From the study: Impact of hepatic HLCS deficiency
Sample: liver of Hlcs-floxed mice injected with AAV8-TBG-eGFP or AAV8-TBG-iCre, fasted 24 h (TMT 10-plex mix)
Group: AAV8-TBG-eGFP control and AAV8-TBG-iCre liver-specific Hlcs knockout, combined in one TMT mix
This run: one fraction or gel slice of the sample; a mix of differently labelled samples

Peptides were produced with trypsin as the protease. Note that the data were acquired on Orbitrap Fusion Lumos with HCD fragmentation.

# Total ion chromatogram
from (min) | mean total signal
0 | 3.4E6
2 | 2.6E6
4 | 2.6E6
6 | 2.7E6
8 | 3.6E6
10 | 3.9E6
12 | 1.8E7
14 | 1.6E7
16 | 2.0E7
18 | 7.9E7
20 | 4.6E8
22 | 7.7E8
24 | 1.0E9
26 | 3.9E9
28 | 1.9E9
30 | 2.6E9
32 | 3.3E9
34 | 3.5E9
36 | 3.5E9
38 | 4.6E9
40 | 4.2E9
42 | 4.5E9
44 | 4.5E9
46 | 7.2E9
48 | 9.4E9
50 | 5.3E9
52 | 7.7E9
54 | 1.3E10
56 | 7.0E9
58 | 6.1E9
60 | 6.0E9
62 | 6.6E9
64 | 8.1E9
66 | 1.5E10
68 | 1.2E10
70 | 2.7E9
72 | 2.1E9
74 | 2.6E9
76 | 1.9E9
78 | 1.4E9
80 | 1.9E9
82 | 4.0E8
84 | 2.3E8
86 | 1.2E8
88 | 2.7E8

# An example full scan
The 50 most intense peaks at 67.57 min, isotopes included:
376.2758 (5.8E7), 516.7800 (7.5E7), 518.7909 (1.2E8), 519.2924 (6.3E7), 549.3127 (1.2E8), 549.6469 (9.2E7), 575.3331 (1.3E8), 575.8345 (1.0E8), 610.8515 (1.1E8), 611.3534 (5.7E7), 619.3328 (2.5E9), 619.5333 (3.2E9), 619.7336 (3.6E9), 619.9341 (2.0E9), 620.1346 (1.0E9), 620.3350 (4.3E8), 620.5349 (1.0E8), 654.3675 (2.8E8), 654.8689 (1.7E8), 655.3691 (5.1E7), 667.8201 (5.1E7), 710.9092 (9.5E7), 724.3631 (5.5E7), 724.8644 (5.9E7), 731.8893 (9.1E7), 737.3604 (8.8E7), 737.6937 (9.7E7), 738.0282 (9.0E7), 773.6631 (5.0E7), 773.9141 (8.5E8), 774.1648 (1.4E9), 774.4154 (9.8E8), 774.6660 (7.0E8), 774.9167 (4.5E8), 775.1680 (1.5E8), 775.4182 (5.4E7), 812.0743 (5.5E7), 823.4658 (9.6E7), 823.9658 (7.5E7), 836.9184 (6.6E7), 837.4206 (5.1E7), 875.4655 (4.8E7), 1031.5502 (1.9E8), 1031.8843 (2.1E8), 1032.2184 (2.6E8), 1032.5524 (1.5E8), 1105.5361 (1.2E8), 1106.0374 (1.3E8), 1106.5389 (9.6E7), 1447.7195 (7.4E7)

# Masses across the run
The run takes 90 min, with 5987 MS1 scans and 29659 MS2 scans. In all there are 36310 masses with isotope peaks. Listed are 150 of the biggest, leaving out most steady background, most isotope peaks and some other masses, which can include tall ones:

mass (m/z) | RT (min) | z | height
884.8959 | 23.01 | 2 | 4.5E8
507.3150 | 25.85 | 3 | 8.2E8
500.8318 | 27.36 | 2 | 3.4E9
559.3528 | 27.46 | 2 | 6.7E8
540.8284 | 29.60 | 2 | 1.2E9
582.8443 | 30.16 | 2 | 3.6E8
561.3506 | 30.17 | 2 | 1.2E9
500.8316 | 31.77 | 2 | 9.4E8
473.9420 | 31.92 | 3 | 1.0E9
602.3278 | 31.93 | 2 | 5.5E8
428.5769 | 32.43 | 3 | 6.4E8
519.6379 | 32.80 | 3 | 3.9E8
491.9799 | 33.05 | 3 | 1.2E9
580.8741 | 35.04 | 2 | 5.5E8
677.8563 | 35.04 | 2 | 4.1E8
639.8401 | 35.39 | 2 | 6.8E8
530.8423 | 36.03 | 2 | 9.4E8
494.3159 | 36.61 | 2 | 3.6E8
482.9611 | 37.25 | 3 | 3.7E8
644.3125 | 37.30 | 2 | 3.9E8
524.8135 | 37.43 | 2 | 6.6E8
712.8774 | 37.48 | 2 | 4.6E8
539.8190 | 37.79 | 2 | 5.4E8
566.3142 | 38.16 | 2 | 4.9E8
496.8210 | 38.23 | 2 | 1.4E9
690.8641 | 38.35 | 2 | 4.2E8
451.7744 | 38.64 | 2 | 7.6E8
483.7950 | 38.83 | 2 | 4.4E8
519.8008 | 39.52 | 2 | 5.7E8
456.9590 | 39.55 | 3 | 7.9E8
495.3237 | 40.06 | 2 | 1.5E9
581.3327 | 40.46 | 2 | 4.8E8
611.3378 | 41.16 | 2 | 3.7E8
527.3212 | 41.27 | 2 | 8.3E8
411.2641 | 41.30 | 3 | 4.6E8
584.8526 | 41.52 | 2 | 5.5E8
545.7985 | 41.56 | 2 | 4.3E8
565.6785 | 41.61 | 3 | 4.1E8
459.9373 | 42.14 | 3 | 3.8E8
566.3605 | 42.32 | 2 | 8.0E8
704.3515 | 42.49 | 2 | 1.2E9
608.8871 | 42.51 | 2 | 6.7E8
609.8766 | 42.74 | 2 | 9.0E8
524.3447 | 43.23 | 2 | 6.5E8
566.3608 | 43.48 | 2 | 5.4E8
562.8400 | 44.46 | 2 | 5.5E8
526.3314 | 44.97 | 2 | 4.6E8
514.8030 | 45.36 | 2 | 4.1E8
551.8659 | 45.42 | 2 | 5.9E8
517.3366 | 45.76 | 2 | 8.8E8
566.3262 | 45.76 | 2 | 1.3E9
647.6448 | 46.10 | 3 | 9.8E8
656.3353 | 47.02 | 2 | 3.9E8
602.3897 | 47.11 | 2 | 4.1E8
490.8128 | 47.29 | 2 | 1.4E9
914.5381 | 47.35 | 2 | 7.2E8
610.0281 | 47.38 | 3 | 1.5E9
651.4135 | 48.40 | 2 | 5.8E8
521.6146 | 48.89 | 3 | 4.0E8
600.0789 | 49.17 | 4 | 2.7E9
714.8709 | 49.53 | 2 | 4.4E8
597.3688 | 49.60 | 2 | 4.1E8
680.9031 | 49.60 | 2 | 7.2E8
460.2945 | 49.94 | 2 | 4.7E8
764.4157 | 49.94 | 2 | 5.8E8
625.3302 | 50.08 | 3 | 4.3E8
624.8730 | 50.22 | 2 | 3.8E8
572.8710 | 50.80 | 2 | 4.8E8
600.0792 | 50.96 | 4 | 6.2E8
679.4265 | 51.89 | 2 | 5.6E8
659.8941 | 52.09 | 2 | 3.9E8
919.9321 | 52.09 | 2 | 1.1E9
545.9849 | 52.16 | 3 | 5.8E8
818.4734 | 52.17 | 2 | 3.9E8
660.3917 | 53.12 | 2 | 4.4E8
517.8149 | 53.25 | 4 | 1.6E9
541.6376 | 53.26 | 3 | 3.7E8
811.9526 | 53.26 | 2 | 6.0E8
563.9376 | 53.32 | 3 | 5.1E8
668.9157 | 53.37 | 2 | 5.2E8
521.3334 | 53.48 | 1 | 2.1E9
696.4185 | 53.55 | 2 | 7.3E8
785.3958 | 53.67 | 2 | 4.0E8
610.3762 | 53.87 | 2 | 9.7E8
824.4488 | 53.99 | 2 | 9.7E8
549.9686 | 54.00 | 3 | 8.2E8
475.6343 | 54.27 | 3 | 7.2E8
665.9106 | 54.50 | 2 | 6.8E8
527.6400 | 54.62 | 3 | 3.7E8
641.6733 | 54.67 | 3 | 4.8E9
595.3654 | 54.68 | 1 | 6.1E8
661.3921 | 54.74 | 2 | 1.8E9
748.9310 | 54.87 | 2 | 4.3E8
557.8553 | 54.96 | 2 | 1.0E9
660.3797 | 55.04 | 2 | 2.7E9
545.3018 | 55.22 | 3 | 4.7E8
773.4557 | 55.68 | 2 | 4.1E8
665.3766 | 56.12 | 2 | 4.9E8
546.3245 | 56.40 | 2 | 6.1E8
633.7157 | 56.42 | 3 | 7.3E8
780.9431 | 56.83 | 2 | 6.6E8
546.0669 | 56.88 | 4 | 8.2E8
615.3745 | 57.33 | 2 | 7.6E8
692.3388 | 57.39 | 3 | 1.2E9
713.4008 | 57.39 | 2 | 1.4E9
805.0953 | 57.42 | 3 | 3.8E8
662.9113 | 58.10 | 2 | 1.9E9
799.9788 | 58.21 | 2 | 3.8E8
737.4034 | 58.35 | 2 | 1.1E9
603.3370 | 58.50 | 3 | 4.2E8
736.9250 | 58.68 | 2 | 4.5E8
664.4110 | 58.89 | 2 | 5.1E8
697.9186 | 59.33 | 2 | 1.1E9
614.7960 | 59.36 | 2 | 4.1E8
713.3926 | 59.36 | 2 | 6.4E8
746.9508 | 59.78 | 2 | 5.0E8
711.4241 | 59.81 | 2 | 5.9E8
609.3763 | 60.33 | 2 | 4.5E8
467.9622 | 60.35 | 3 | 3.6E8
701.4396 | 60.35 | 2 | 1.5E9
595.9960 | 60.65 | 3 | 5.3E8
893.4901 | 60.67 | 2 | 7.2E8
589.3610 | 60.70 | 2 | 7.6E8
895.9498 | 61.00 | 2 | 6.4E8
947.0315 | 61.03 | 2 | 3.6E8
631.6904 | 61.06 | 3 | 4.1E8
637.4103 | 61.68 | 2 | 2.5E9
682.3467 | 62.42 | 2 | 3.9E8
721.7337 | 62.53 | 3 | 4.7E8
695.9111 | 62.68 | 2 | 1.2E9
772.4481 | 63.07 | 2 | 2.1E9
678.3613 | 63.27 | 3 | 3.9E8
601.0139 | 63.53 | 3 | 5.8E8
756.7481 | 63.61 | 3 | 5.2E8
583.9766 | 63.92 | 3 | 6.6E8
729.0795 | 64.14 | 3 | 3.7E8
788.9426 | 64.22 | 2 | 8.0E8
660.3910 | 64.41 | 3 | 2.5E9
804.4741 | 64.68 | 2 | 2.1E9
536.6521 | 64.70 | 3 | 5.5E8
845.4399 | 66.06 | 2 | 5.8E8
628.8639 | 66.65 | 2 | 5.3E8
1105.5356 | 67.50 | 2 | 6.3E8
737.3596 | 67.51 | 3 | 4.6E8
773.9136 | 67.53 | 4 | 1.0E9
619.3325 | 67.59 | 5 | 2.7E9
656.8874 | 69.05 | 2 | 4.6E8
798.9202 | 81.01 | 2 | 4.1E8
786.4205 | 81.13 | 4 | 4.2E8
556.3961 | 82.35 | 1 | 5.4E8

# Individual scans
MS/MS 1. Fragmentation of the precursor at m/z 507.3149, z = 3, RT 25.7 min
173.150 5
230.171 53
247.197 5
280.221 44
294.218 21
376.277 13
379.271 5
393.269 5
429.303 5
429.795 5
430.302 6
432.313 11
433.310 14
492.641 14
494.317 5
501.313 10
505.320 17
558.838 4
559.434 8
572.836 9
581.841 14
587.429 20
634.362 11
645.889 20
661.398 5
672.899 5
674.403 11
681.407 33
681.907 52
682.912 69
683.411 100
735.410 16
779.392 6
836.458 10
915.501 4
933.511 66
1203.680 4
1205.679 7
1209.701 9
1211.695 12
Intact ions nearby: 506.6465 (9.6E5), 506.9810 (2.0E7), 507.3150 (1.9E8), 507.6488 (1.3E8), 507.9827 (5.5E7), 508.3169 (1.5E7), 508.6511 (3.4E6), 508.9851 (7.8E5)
Peak identities:
230.171	intact tag
294.218	b1^2+
376.277	y1
393.269	b3^2+
501.313	parent-H2O^3+
505.320	y2
559.434	a1
572.836	b6^2+
587.429	b1
634.362	y3
735.410	y4
836.458	y5
915.501	y6-H2O
933.511	y6
Call: [+229.1629]-K[+229.1629]PTTEEK[+229.1629]
How sure: almost certain
Alternative assignments: none

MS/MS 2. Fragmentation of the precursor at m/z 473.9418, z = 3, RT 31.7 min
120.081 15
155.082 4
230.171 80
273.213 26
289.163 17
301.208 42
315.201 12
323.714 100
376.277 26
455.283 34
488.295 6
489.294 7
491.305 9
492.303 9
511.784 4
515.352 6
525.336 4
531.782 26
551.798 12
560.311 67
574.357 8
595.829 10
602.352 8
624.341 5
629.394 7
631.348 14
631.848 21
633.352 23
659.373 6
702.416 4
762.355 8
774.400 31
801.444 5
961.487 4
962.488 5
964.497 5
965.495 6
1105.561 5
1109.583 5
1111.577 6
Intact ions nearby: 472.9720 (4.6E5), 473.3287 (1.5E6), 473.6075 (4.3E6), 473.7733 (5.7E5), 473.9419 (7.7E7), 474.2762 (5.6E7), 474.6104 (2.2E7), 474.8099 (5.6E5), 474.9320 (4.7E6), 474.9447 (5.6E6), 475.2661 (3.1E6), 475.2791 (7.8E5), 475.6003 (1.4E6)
Peak identities:
120.081	immonium F
155.082	PG internal
230.171	intact tag
273.213	a1
301.208	b1
315.201	y3-NH3^2+
323.714	y3^2+
376.277	y1
455.283	b3
511.784	y7^2+
515.352	y2-NH3
551.798	y8-NH3^2+
560.311	y8^2+
574.357	a4
602.352	b4
629.394	y3-NH3
659.373	b5
774.400	b6
801.444	y5-NH3
Call: [+229.1629]-APGFGDNRK[+229.1629]
How sure: almost certain
Alternative assignments: none

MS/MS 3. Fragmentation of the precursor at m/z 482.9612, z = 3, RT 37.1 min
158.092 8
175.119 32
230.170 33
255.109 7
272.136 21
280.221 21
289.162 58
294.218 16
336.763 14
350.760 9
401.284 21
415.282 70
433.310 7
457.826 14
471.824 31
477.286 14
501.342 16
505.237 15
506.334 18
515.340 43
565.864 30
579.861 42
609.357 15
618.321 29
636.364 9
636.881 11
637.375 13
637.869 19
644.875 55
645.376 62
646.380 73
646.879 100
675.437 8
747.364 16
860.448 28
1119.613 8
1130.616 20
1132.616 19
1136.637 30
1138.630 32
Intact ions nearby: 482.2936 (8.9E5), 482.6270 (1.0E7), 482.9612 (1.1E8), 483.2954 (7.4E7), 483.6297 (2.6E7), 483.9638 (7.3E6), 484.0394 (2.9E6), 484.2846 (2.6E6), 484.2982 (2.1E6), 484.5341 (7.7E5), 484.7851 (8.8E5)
Peak identities:
158.092	y1-NH3
175.119	y1
230.170	intact tag
272.136	y2-NH3
289.162	y2
294.218	b1^2+
350.760	b2^2+
415.282	b3^2+
471.824	b4^2+
477.286	parent-NH3^3+
505.237	y4
506.334	b5-H2O^2+
515.340	b5^2+
579.861	b6^2+
618.321	y5
636.881	b7^2+
747.364	y6
860.448	y7
Call: [+229.1629]-K[+229.1629]LELSENR
How sure: almost certain
Alternative assignments: none

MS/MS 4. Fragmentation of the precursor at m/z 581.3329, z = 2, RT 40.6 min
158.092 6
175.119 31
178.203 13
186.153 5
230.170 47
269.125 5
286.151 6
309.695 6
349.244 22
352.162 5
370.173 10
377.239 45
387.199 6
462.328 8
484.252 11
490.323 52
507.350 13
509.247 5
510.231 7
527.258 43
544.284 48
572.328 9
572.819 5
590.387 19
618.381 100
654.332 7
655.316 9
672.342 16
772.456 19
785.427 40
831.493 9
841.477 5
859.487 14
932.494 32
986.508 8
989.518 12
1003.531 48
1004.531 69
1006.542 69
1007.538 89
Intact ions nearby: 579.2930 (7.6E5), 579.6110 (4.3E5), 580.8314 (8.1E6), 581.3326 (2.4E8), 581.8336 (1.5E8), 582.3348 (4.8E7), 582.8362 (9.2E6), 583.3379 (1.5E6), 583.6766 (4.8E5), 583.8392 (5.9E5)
Peak identities:
158.092	y1-NH3
175.119	y1
230.170	intact tag
286.151	y2-NH3
349.244	a1
370.173	QPGS internal
377.239	b1
462.328	a2
490.323	b2
527.258	y5-NH3
544.284	y5
572.328	parent-H2O^2+
572.819	parent-NH3^2+
590.387	a3
618.381	b3
654.332	y6-H2O
655.316	y6-NH3
672.342	y6
772.456	b5
785.427	y7
831.493	a6
841.477	b6-H2O
859.487	b6
Call: [+229.1629]-FLQPGSQR
How sure: almost certain
Alternative assignments: none

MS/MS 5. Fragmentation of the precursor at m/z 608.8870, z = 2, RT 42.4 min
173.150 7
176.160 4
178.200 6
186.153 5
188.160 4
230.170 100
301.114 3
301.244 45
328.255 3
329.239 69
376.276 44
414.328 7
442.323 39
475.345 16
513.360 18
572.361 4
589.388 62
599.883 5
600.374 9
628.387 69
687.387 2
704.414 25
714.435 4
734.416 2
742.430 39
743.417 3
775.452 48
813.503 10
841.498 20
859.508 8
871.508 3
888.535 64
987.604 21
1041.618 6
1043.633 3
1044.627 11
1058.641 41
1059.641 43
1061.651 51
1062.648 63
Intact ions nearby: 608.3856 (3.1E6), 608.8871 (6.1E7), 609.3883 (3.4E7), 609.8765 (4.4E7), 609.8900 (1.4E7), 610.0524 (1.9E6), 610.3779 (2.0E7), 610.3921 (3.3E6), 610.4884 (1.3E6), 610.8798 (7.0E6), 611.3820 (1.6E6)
Peak identities:
230.170	intact tag
301.114	ADN internal
301.244	a1
329.239	b1
376.276	y1
414.328	a2
442.323	b2
475.345	y2
513.360	b3
572.361	y3-NH3
589.388	y3
599.883	parent-H2O^2+
600.374	parent-NH3^2+
628.387	b4
687.387	y4-NH3
704.414	y4
714.435	a5
742.430	b5
775.452	y5
813.503	a6
841.498	b6
871.508	y6-NH3
888.535	y6
Call: [+229.1629]-VIADNVK[+229.1629]
How sure: almost certain
Alternative assignments: none

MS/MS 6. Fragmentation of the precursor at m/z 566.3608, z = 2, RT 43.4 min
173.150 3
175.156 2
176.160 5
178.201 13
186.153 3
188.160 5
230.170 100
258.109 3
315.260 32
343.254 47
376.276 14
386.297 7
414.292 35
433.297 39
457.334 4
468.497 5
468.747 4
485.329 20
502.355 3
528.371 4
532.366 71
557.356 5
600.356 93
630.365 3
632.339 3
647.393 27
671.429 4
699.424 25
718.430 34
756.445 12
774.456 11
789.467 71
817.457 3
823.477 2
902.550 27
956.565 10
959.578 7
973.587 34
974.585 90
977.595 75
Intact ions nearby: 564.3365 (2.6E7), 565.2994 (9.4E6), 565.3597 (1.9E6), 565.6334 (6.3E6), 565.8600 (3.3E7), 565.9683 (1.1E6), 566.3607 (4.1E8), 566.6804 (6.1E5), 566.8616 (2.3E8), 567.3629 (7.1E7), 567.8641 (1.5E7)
Peak identities:
230.170	intact tag
258.109	AAD internal
315.260	a1
343.254	b1
376.276	y1
386.297	a2
414.292	b2
433.297	y2
457.334	a3
485.329	b3
532.366	y3
557.356	parent-H2O^2+
600.356	b4
630.365	y4-NH3
647.393	y4
671.429	a5
699.424	b5
718.430	y5
756.445	b6
789.467	y6
Call: [+229.1629]-LAADVGK[+229.1629]
How sure: almost certain
Alternative assignments: none

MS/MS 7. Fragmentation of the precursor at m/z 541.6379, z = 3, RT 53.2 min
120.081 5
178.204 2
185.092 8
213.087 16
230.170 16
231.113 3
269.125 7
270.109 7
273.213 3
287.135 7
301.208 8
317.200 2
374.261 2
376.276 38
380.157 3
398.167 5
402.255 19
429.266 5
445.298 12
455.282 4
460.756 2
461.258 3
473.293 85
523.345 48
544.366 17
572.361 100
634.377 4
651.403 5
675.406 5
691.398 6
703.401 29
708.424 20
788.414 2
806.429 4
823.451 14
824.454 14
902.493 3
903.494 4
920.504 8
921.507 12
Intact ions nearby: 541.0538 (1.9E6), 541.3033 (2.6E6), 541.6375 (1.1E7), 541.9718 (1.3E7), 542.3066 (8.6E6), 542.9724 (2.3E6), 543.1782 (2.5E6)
Peak identities:
120.081	immonium F
185.092	PD-CO internal
213.087	PD internal
230.170	intact tag
270.109	PDG internal
273.213	a1
301.208	b1
374.261	a2
376.276	y1
398.167	PDGQ internal
402.255	b2
445.298	a3
455.282	b3-H2O
460.756	y6^2+
473.293	b3
523.345	y2
544.366	a4
572.361	b4
634.377	y3-NH3
651.403	y3
675.406	a5
691.398	y4-NH3
703.401	b5
708.424	y4
806.429	y5-NH3
823.451	y5
824.454	y5 isotope
902.493	y6-H2O
920.504	y6
Call: [+229.1629]-ATAVMPDGQFK[+229.1629]
How sure: almost certain
Alternative assignments: none

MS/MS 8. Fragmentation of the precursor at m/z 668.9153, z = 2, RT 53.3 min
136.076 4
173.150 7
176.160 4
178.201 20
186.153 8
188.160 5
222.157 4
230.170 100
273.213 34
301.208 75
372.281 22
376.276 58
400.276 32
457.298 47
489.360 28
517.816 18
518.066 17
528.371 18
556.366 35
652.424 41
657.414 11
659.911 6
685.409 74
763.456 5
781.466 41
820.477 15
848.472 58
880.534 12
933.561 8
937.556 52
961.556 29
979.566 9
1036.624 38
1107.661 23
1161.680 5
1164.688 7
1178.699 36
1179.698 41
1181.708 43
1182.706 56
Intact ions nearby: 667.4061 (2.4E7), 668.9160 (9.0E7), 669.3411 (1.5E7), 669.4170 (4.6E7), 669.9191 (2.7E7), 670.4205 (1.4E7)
Peak identities:
136.076	immonium Y
230.170	intact tag
273.213	a1
301.208	b1
372.281	a2
376.276	y1
400.276	b2
457.298	b3
489.360	y2
528.371	a4
556.366	b4
652.424	y3
657.414	a5
659.911	parent-H2O^2+
685.409	b5
763.456	y4-H2O
781.466	y4
820.477	a6
848.472	b6
880.534	y5
933.561	a7
937.556	y6
961.556	b7
1036.624	y7
Call: [+229.1629]-AVGVEYIK[+229.1629]
How sure: almost certain
Alternative assignments: none

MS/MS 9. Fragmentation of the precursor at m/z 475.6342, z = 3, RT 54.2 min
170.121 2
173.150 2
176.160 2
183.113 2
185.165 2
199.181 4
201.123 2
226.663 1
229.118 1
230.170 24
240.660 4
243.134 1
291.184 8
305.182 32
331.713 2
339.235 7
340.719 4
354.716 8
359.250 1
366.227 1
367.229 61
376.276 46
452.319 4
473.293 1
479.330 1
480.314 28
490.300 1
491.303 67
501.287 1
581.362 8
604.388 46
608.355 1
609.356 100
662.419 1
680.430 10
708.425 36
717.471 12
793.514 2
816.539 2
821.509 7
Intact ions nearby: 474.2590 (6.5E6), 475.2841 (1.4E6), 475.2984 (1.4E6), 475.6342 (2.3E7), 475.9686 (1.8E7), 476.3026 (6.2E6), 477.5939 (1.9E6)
Peak identities:
201.123	EV-CO internal
229.118	EV internal
230.170	intact tag
240.660	b2^2+
243.134	IE internal
305.182	b3^2+
339.235	a1
354.716	b4^2+
359.250	y1-NH3
367.229	b1
376.276	y1
452.319	a2
473.293	y6^2+
480.314	b2
491.303	y2
581.362	a3
604.388	y3
609.356	b3
680.430	a4
708.425	b4
717.471	y4
793.514	a5
816.539	y5
821.509	b5
Call: [+229.1629]-HIEVLIDK[+229.1629]
How sure: almost certain
Alternative assignments: none

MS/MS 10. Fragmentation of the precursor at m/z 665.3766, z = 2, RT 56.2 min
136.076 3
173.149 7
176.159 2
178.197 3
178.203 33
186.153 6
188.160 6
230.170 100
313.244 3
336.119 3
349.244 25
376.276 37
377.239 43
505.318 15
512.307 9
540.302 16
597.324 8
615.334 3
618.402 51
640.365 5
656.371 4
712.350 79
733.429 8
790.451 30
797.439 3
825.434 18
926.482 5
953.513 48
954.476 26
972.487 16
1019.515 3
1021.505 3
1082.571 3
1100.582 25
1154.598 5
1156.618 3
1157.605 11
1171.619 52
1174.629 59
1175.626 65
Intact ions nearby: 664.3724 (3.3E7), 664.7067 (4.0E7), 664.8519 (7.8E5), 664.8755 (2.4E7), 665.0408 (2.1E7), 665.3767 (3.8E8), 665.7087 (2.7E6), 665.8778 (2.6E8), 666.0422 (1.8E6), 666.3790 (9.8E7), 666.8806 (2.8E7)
Peak identities:
136.076	immonium Y
230.170	intact tag
336.119	YGD internal
349.244	a1
376.276	y1
377.239	b1
505.318	y2
512.307	a2
540.302	b2
597.324	b3
618.402	y3
656.371	parent-H2O^2+
712.350	b4
733.429	y4
790.451	y5
797.439	a5
825.434	b5
926.482	a6
953.513	y6
954.476	b6
Call: [+229.1629]-FYGDLEK[+229.1629]
How sure: almost certain
Alternative assignments: none

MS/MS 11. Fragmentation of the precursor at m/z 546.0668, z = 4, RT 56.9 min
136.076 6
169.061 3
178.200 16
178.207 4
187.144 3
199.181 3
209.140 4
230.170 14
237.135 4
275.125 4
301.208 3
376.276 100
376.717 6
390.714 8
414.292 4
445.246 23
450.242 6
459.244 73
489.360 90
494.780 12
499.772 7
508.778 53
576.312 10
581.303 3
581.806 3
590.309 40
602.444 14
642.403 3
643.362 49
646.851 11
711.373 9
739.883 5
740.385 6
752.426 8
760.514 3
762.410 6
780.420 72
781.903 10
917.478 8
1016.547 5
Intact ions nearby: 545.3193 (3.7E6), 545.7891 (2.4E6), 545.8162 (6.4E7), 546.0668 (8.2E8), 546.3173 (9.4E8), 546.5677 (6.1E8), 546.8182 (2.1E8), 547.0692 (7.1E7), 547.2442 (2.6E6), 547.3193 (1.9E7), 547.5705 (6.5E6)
Peak identities:
136.076	immonium Y
209.140	HV-CO internal
230.170	intact tag
237.135	HV internal
275.125	HH internal
301.208	b1
376.276	y1
390.714	b5^2+
414.292	b2
450.242	b6-H2O^2+
459.244	b6^2+
489.360	y2
499.772	b7-H2O^2+
508.778	b7^2+
581.303	b8-H2O^2+
581.806	b8-H2O^2+ isotope
590.309	b8^2+
602.444	y3
643.362	b4
646.851	b9^2+
711.373	b10^2+
739.883	b11^2+
740.385	b11^2+ isotope
752.426	a5
760.514	y5
762.410	b5-H2O
780.420	b5
917.478	b6
1016.547	b7
Call: [+229.1629]-ALNDHHVYLEGTLLK[+229.1629]
How sure: almost certain
Alternative assignments: none

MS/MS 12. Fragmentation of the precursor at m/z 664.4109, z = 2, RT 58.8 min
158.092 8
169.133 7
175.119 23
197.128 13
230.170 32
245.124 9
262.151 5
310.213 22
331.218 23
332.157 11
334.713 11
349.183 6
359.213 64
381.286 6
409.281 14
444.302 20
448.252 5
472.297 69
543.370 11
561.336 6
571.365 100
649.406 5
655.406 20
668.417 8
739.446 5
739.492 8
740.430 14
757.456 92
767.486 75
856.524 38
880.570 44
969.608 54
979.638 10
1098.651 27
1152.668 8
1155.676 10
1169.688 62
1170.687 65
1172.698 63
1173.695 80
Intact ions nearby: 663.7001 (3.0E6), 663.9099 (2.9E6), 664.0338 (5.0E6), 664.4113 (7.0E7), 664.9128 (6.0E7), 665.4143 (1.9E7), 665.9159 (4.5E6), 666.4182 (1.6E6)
Peak identities:
158.092	y1-NH3
169.133	VP-CO internal
175.119	y1
197.128	VP internal
230.170	intact tag
245.124	y2-NH3
262.151	y2
310.213	IVP internal
331.218	a1
332.157	y3-NH3
349.183	y3
359.213	b1
409.281	IVPV internal
444.302	a2
448.252	y4
472.297	b2
543.370	a3
561.336	y5
571.365	b3
655.406	parent-H2O^2+
668.417	b4
739.446	y7-H2O
739.492	a5
740.430	y7-NH3
757.456	y7
767.486	b5
856.524	y8
880.570	b6
969.608	y9
979.638	b7
Call: [+229.1629]-EIVPVLVSSR
How sure: almost certain
Alternative assignments: none

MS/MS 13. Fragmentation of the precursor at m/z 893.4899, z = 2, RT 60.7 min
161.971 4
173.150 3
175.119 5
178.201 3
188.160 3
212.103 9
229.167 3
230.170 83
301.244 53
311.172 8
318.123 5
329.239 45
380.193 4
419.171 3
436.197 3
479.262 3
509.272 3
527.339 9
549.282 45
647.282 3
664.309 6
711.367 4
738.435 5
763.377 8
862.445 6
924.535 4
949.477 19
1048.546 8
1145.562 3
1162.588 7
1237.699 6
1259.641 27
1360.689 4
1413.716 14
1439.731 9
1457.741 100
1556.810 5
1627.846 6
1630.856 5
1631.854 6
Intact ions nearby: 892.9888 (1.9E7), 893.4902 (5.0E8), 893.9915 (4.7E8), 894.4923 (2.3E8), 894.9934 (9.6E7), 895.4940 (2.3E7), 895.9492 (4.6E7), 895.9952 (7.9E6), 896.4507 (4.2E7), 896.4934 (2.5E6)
Peak identities:
175.119	y1
212.103	PN internal
230.170	intact tag
301.244	a1
311.172	PNV internal
318.123	y2-NH3
329.239	b1
419.171	y3-NH3
436.197	y3
509.272	PTPNV internal
527.339	b3
549.282	y4
647.282	y5-NH3
664.309	y5
738.435	b5
763.377	y6
862.445	y7
924.535	b7
949.477	y8
1048.546	y9
1145.562	y10-NH3
1162.588	y10
1237.699	b10
1259.641	y11
1360.689	y12
1439.731	y13-H2O
1457.741	y13
Call: [+229.1629]-VPTPNVSVVDLTC[+57.0215]R
How sure: almost certain
Alternative assignments: none

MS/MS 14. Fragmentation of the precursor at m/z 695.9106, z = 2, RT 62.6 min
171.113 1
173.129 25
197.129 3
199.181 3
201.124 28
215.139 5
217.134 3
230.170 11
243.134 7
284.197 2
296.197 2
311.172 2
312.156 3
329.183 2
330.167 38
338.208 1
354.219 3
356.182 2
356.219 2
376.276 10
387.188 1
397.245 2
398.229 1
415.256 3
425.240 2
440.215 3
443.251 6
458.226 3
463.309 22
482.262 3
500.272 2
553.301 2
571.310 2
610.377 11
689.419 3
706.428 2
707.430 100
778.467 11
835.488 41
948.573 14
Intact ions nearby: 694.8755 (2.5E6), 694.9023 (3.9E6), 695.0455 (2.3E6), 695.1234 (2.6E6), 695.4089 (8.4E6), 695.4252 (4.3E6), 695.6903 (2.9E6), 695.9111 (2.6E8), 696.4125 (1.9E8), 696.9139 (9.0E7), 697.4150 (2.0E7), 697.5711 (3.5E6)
Peak identities:
171.113	IG internal
173.129	a2
201.124	b2
215.139	LE-CO internal
230.170	intact tag
243.134	LE internal
284.197	IIG internal
312.156	b3-H2O
330.167	b3
338.208	LEI-H2O internal
356.219	LEI internal
376.276	y1
415.256	a4
425.240	b4-H2O
443.251	b4
463.309	y2
610.377	y3
689.419	y4-H2O
707.430	y4
778.467	y5
835.488	y6
948.573	y7
Call: SLEIIGAPFSK[+229.1629]
How sure: almost certain
Alternative assignments: none

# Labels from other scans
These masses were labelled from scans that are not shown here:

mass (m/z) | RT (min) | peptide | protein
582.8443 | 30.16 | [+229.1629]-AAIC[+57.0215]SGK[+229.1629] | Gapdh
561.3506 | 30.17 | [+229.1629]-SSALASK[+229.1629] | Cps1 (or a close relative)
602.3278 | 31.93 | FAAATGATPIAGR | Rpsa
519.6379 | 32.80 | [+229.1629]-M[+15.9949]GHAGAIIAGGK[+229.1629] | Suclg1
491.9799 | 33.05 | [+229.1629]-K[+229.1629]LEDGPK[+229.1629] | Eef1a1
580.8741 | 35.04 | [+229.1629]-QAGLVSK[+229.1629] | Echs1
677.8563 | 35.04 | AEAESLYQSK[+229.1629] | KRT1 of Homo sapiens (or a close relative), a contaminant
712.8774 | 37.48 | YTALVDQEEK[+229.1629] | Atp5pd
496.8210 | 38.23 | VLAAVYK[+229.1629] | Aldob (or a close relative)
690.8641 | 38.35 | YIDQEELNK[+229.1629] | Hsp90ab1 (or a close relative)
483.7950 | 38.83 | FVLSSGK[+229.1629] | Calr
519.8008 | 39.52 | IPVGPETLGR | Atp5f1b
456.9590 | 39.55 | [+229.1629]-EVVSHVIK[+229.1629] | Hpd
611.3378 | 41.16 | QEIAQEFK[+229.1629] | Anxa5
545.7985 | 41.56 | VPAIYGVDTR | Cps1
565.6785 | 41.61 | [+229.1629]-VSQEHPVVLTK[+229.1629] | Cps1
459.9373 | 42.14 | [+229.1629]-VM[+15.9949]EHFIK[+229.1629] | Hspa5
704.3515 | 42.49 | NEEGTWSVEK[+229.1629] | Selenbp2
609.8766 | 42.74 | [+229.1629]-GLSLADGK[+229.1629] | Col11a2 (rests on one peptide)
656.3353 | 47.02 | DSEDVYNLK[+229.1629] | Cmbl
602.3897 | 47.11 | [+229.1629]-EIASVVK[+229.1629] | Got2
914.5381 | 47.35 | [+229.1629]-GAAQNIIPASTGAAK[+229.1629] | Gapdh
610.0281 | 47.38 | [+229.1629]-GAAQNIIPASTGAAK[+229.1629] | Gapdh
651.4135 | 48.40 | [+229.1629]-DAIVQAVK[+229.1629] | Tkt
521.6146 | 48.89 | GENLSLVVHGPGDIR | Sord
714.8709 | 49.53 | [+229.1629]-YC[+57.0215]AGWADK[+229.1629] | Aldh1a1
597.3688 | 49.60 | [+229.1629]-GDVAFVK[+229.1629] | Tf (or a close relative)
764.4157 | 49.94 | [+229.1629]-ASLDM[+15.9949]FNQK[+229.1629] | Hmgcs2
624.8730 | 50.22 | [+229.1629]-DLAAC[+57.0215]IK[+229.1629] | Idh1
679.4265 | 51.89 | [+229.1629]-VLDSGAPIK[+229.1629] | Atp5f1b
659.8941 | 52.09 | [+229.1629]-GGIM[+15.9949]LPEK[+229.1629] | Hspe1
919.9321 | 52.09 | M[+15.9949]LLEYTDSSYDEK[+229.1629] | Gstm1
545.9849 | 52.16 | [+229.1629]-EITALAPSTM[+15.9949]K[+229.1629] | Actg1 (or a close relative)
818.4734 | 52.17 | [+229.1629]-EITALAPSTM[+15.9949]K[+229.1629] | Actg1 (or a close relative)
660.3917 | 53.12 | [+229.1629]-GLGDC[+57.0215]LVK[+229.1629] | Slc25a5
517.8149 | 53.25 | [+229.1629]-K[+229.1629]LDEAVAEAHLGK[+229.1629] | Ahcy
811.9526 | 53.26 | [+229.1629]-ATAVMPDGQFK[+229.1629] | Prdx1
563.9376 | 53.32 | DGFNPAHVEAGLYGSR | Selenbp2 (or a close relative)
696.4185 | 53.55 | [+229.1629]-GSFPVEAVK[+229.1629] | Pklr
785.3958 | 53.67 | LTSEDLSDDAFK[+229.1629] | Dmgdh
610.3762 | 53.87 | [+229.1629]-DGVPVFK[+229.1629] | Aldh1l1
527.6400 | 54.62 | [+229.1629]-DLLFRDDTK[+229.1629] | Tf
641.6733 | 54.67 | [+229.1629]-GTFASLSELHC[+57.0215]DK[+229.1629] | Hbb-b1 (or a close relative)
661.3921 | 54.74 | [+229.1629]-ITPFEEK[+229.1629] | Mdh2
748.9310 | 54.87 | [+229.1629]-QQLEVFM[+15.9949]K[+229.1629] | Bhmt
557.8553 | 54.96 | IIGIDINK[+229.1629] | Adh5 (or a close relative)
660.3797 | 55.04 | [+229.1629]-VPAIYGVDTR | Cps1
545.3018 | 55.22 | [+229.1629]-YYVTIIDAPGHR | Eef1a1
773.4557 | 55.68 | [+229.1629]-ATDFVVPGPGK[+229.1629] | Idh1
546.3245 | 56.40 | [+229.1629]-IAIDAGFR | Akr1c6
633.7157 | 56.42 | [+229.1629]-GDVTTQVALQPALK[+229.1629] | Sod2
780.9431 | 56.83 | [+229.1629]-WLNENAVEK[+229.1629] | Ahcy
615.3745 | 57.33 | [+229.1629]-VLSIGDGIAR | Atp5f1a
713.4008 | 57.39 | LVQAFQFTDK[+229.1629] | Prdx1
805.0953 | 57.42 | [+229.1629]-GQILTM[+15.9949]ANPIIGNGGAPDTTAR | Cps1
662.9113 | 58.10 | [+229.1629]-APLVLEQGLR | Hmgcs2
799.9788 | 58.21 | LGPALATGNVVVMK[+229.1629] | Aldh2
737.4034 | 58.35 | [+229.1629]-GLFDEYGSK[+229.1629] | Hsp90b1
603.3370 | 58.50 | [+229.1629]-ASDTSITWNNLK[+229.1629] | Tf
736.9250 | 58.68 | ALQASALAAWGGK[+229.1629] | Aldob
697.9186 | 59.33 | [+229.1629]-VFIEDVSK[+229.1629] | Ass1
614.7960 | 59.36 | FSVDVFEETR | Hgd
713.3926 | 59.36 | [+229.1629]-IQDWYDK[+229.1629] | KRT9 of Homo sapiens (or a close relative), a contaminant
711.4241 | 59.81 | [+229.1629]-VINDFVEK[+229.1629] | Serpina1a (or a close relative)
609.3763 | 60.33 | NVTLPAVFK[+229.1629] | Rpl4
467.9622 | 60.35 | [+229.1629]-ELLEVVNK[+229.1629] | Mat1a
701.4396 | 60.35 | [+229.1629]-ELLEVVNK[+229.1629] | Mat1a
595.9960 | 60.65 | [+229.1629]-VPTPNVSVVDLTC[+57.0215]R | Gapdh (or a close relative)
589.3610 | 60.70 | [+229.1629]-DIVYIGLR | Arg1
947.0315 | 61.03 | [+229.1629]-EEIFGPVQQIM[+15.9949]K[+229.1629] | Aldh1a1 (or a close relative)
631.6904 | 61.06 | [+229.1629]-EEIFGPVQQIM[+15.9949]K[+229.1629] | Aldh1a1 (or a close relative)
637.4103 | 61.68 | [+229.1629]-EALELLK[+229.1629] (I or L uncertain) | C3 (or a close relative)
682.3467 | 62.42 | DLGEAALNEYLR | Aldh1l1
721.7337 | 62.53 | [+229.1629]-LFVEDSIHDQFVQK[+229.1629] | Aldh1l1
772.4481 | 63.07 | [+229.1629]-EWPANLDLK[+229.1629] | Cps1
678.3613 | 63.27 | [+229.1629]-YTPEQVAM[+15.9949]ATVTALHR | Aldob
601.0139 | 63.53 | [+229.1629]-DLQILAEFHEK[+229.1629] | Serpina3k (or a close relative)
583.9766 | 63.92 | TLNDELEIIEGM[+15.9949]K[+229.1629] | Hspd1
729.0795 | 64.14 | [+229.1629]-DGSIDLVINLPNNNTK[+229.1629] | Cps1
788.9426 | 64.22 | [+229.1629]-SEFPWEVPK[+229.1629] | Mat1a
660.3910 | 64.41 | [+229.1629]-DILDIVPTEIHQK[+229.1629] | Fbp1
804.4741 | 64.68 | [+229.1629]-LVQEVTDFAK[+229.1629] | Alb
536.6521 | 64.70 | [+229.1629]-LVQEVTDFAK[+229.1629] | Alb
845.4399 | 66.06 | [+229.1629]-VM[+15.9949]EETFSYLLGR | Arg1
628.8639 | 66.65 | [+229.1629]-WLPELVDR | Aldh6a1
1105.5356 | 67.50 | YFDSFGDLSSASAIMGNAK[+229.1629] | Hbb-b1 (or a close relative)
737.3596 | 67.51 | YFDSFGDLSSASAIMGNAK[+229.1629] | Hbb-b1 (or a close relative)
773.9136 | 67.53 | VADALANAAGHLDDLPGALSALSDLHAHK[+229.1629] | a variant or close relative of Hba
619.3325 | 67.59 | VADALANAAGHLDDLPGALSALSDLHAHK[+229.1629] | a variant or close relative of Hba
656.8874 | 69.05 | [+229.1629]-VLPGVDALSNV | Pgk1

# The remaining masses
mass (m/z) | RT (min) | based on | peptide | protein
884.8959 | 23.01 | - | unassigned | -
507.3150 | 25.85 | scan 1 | [+229.1629]-K[+229.1629]PTTEEK[+229.1629] | Rpl4
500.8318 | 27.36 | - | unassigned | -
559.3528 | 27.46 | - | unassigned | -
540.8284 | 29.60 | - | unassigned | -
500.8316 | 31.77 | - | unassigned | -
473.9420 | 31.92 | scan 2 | [+229.1629]-APGFGDNRK[+229.1629] | Hspd1
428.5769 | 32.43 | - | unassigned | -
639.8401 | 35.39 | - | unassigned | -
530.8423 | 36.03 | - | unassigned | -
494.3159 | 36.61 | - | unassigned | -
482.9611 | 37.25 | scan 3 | [+229.1629]-K[+229.1629]LELSENR | Anp32b (or a close relative)
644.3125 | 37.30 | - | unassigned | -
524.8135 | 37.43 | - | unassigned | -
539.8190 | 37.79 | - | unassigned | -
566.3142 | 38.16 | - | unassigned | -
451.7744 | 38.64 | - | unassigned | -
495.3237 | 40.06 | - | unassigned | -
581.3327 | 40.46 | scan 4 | [+229.1629]-FLQPGSQR | Gsta3 (or a close relative)
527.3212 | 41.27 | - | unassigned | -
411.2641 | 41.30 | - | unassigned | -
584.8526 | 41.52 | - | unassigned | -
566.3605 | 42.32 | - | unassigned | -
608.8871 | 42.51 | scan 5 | [+229.1629]-VIADNVK[+229.1629] | Tpi1
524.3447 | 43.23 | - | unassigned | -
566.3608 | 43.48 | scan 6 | [+229.1629]-LAADVGK[+229.1629] | Slc25a5 (or a close relative)
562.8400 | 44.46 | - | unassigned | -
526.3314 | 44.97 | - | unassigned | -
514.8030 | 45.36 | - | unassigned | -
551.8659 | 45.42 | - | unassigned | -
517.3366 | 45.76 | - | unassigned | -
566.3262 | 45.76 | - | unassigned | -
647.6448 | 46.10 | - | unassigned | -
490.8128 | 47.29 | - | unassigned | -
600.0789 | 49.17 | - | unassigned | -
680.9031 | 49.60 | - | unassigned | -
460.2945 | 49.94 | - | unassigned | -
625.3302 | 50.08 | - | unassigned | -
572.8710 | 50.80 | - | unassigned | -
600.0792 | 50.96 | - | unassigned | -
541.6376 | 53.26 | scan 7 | [+229.1629]-ATAVMPDGQFK[+229.1629] | Prdx1
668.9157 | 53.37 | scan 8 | [+229.1629]-AVGVEYIK[+229.1629] | Chdh
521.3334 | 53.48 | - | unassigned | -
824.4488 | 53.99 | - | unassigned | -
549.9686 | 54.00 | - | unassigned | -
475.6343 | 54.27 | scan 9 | [+229.1629]-HIEVLIDK[+229.1629] | Scp2
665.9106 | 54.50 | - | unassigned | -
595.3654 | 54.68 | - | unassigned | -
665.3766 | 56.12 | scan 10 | [+229.1629]-FYGDLEK[+229.1629] | Calr
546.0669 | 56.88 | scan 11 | [+229.1629]-ALNDHHVYLEGTLLK[+229.1629] | Aldob
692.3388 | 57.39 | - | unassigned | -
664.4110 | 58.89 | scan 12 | [+229.1629]-EIVPVLVSSR | Acat2
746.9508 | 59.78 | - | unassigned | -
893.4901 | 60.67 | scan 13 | [+229.1629]-VPTPNVSVVDLTC[+57.0215]R | Gapdh (or a close relative)
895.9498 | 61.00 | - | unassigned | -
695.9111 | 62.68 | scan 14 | SLEIIGAPFSK[+229.1629] | Arg1
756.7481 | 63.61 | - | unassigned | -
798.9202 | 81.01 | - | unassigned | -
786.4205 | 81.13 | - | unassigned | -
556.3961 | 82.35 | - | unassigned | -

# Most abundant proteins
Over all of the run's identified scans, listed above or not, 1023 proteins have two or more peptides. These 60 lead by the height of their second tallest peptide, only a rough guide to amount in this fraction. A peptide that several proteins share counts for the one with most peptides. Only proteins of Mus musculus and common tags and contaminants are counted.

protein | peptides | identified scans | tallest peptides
Carbamoyl-phosphate synthase [ammonia], mitochondrial (Cps1, Q8C196) | 40 | 256 | 2.7E9 2.1E9 1.2E9
Albumin (Alb, P07724) | 22 | 67 | 2.1E9 8.4E8 3.5E8
Fructose-bisphosphate aldolase B (Aldob, Q91Y97) | 12 | 60 | 1.4E9 8.2E8 4.5E8
S-adenosylmethionine synthase isoform type-1 (Mat1a, Q91X83) | 9 | 23 | 1.5E9 8.0E8 6.0E7
Arginase-1 (Arg1, Q61176) | 10 | 22 | 1.2E9 7.6E8 5.8E8
Glyceraldehyde-3-phosphate dehydrogenase (Gapdh, P16858) | 11 | 46 | 1.5E9 7.2E8 3.6E8
Adenosylhomocysteinase (Ahcy, P50247) | 16 | 109 | 1.6E9 6.6E8 5.5E7
60 kDa heat shock protein, mitochondrial (Hspd1, P63038) | 8 | 35 | 1.0E9 6.6E8 1.5E8
Hemoglobin subunit beta-1 (Hbb-b1, P02088) | 15 | 123 | 4.8E9 6.3E8 1.1E8
Peroxiredoxin-1 (Prdx1, P35700) | 4 | 14 | 1.4E9 6.0E8 9.5E6
Hydroxymethylglutaryl-CoA synthase, mitochondrial (Hmgcs2, P54869) | 9 | 33 | 1.9E9 5.8E8 5.8E7
ATP synthase F(1) complex catalytic subunit beta, mitochondrial (Atp5f1b, P56480) | 10 | 44 | 5.7E8 5.6E8 7.6E7
Selenium-binding protein 2 (Selenbp2, Q63836) | 10 | 159 | 1.2E9 5.1E8 3.6E8
Cytosolic 10-formyltetrahydrofolate dehydrogenase (Aldh1l1, Q8R0Y6) | 20 | 91 | 9.7E8 4.7E8 3.9E8
Elongation factor 1-alpha 1 (Eef1a1, P10126) | 4 | 28 | 1.2E9 4.7E8 2.3E8
Large ribosomal subunit protein uL4 (Rpl4, Q9D8E6) | 5 | 13 | 8.2E8 4.5E8 1.1E7
Calreticulin (Calr, P14211) | 8 | 21 | 4.9E8 4.4E8 9.8E7
ADP/ATP translocase 2 (Slc25a5, P51881) | 5 | 16 | 5.4E8 4.4E8 1.1E8
Aldehyde dehydrogenase 1A1 (Aldh1a1, P24549) | 8 | 43 | 4.4E8 4.1E8 1.8E8
Isocitrate dehydrogenase [NADP] cytoplasmic (Idh1, O88844) | 7 | 34 | 4.9E8 4.1E8 3.8E8
Serotransferrin (Tf, Q921I1) | 12 | 27 | 4.2E8 4.1E8 3.7E8
Annexin A5 (Anxa5, P48036) | 7 | 16 | 3.7E8 3.5E8 2.0E8
Fructose-1,6-bisphosphatase 1 (Fbp1, Q9QXD6) | 8 | 28 | 2.5E9 3.4E8 1.0E8
Alcohol dehydrogenase class-3 (Adh5, P28474) | 6 | 17 | 1.0E9 3.0E8 2.6E8
Alpha-aminoadipic semialdehyde dehydrogenase (Aldh7a1, Q9DBF1) | 6 | 26 | 3.2E8 2.9E8 1.8E8
Acetyl-CoA acetyltransferase, cytosolic (Acat2, Q8CAY6) | 6 | 12 | 5.1E8 2.8E8 5.8E7
Heat shock protein HSP 90-beta (Hsp90ab1, P11499) | 9 | 21 | 4.2E8 2.5E8 2.3E8
Pyruvate kinase PKLR (Pklr, P53657) | 13 | 27 | 7.3E8 2.4E8 2.2E8
Pyruvate carboxylase, mitochondrial (Pc, Q05920) | 19 | 37 | 3.6E8 2.3E8 9.4E7
Aspartate aminotransferase, mitochondrial (Got2, P05202) | 16 | 29 | 4.1E8 2.3E8 1.4E8
Long-chain-fatty-acid--CoA ligase 1 (Acsl1, P41216) | 8 | 12 | 2.6E8 2.3E8 5.5E7
Small ribosomal subunit protein eS19 (Rps19, Q9CZX8) | 4 | 10 | 2.5E8 2.3E8 1.8E8
Hemoglobin subunit alpha (Hba, P01942) | 14 | 149 | 2.7E9 2.2E8 4.7E7
Carboxylesterase 1D (Ces1d, Q8VCT4) | 10 | 29 | 2.6E8 2.2E8 8.8E7
Triosephosphate isomerase (Tpi1, P17751) | 9 | 52 | 6.7E8 2.1E8 1.4E8
L-lactate dehydrogenase A chain (Ldha, P06151) | 5 | 10 | 2.3E8 2.1E8 1.4E8
Elongation factor 2 (Eef2, P58252) | 15 | 48 | 2.2E8 2.0E8 9.1E7
Transitional endoplasmic reticulum ATPase (Vcp, Q01853) | 10 | 20 | 2.4E8 2.0E8 4.2E7
Retinol dehydrogenase 7 (Rdh7, O88451) | 8 | 18 | 2.8E8 2.0E8 7.7E7
Homogentisate 1,2-dioxygenase (Hgd, O09173) | 5 | 16 | 4.1E8 2.0E8 1.4E8
Electron transfer flavoprotein-ubiquinone oxidoreductase, mitochondrial (Etfdh, Q921G7) | 4 | 15 | 2.7E8 2.0E8 1.0E8
Protein disulfide-isomerase A3 (Pdia3, P27773) | 7 | 25 | 2.4E8 1.9E8 1.1E8
Malate dehydrogenase, cytoplasmic (Mdh1, P14152) | 5 | 22 | 5.8E8 1.9E8 1.6E8
Large ribosomal subunit protein eL18 (Rpl18, P35980) | 3 | 4 | 3.5E8 1.9E8 0
Endoplasmin (Hsp90b1, P08113) | 15 | 57 | 1.1E9 1.8E8 8.6E7
UTP--glucose-1-phosphate uridylyltransferase (Ugp2, Q91ZJ5) | 6 | 15 | 2.8E8 1.8E8 1.9E7
Sorbitol dehydrogenase (Sord, Q64442) | 12 | 50 | 4.0E8 1.7E8 1.6E8
Argininosuccinate lyase (Asl, Q91YI0) | 7 | 14 | 3.0E8 1.7E8 1.6E8
Alcohol dehydrogenase 1 (Adh1, P00329) | 7 | 34 | 2.8E8 1.6E8 6.2E7
ATP synthase peripheral stalk subunit OSCP, mitochondrial (Atp5po, Q9DB20) | 3 | 8 | 2.3E8 1.6E8 3.9E7
Peroxisomal acyl-coenzyme A oxidase 1 (Acox1, Q9R0H0) | 10 | 31 | 3.3E8 1.5E8 9.2E7
Dihydrolipoyllysine-residue succinyltransferase component of 2-oxoglutarate dehydrogenase complex, mitochondrial (Dlst, Q9D2G2) | 4 | 19 | 1.5E8 1.5E8 1.1E8
Large ribosomal subunit protein uL30 (Rpl7, P14148) | 5 | 9 | 3.3E8 1.4E8 4.7E7
Glutamine synthetase (Glul, P15105) | 4 | 9 | 3.1E8 1.4E8 9.6E6
ATP synthase F(1) complex subunit alpha, mitochondrial (Atp5f1a, Q03265) | 10 | 26 | 7.6E8 1.3E8 1.1E8
Inorganic pyrophosphatase (Ppa1, Q9D819) | 5 | 17 | 1.5E8 1.3E8 6.8E7
Alpha-1-antitrypsin 1-1 (Serpina1a, P07758) (or a close relative) | 4 | 10 | 5.9E8 1.3E8 1.1E8
Ribosome-binding protein 1 (Rrbp1, Q99PL5) | 24 | 89 | 2.1E8 1.2E8 1.2E8
Endoplasmic reticulum chaperone BiP (Hspa5, P20029) | 9 | 37 | 3.8E8 1.2E8 1.1E8
Aldo-keto reductase family 1 member A1 (Akr1a1, Q9JII6) | 7 | 15 | 2.8E8 1.2E8 7.2E7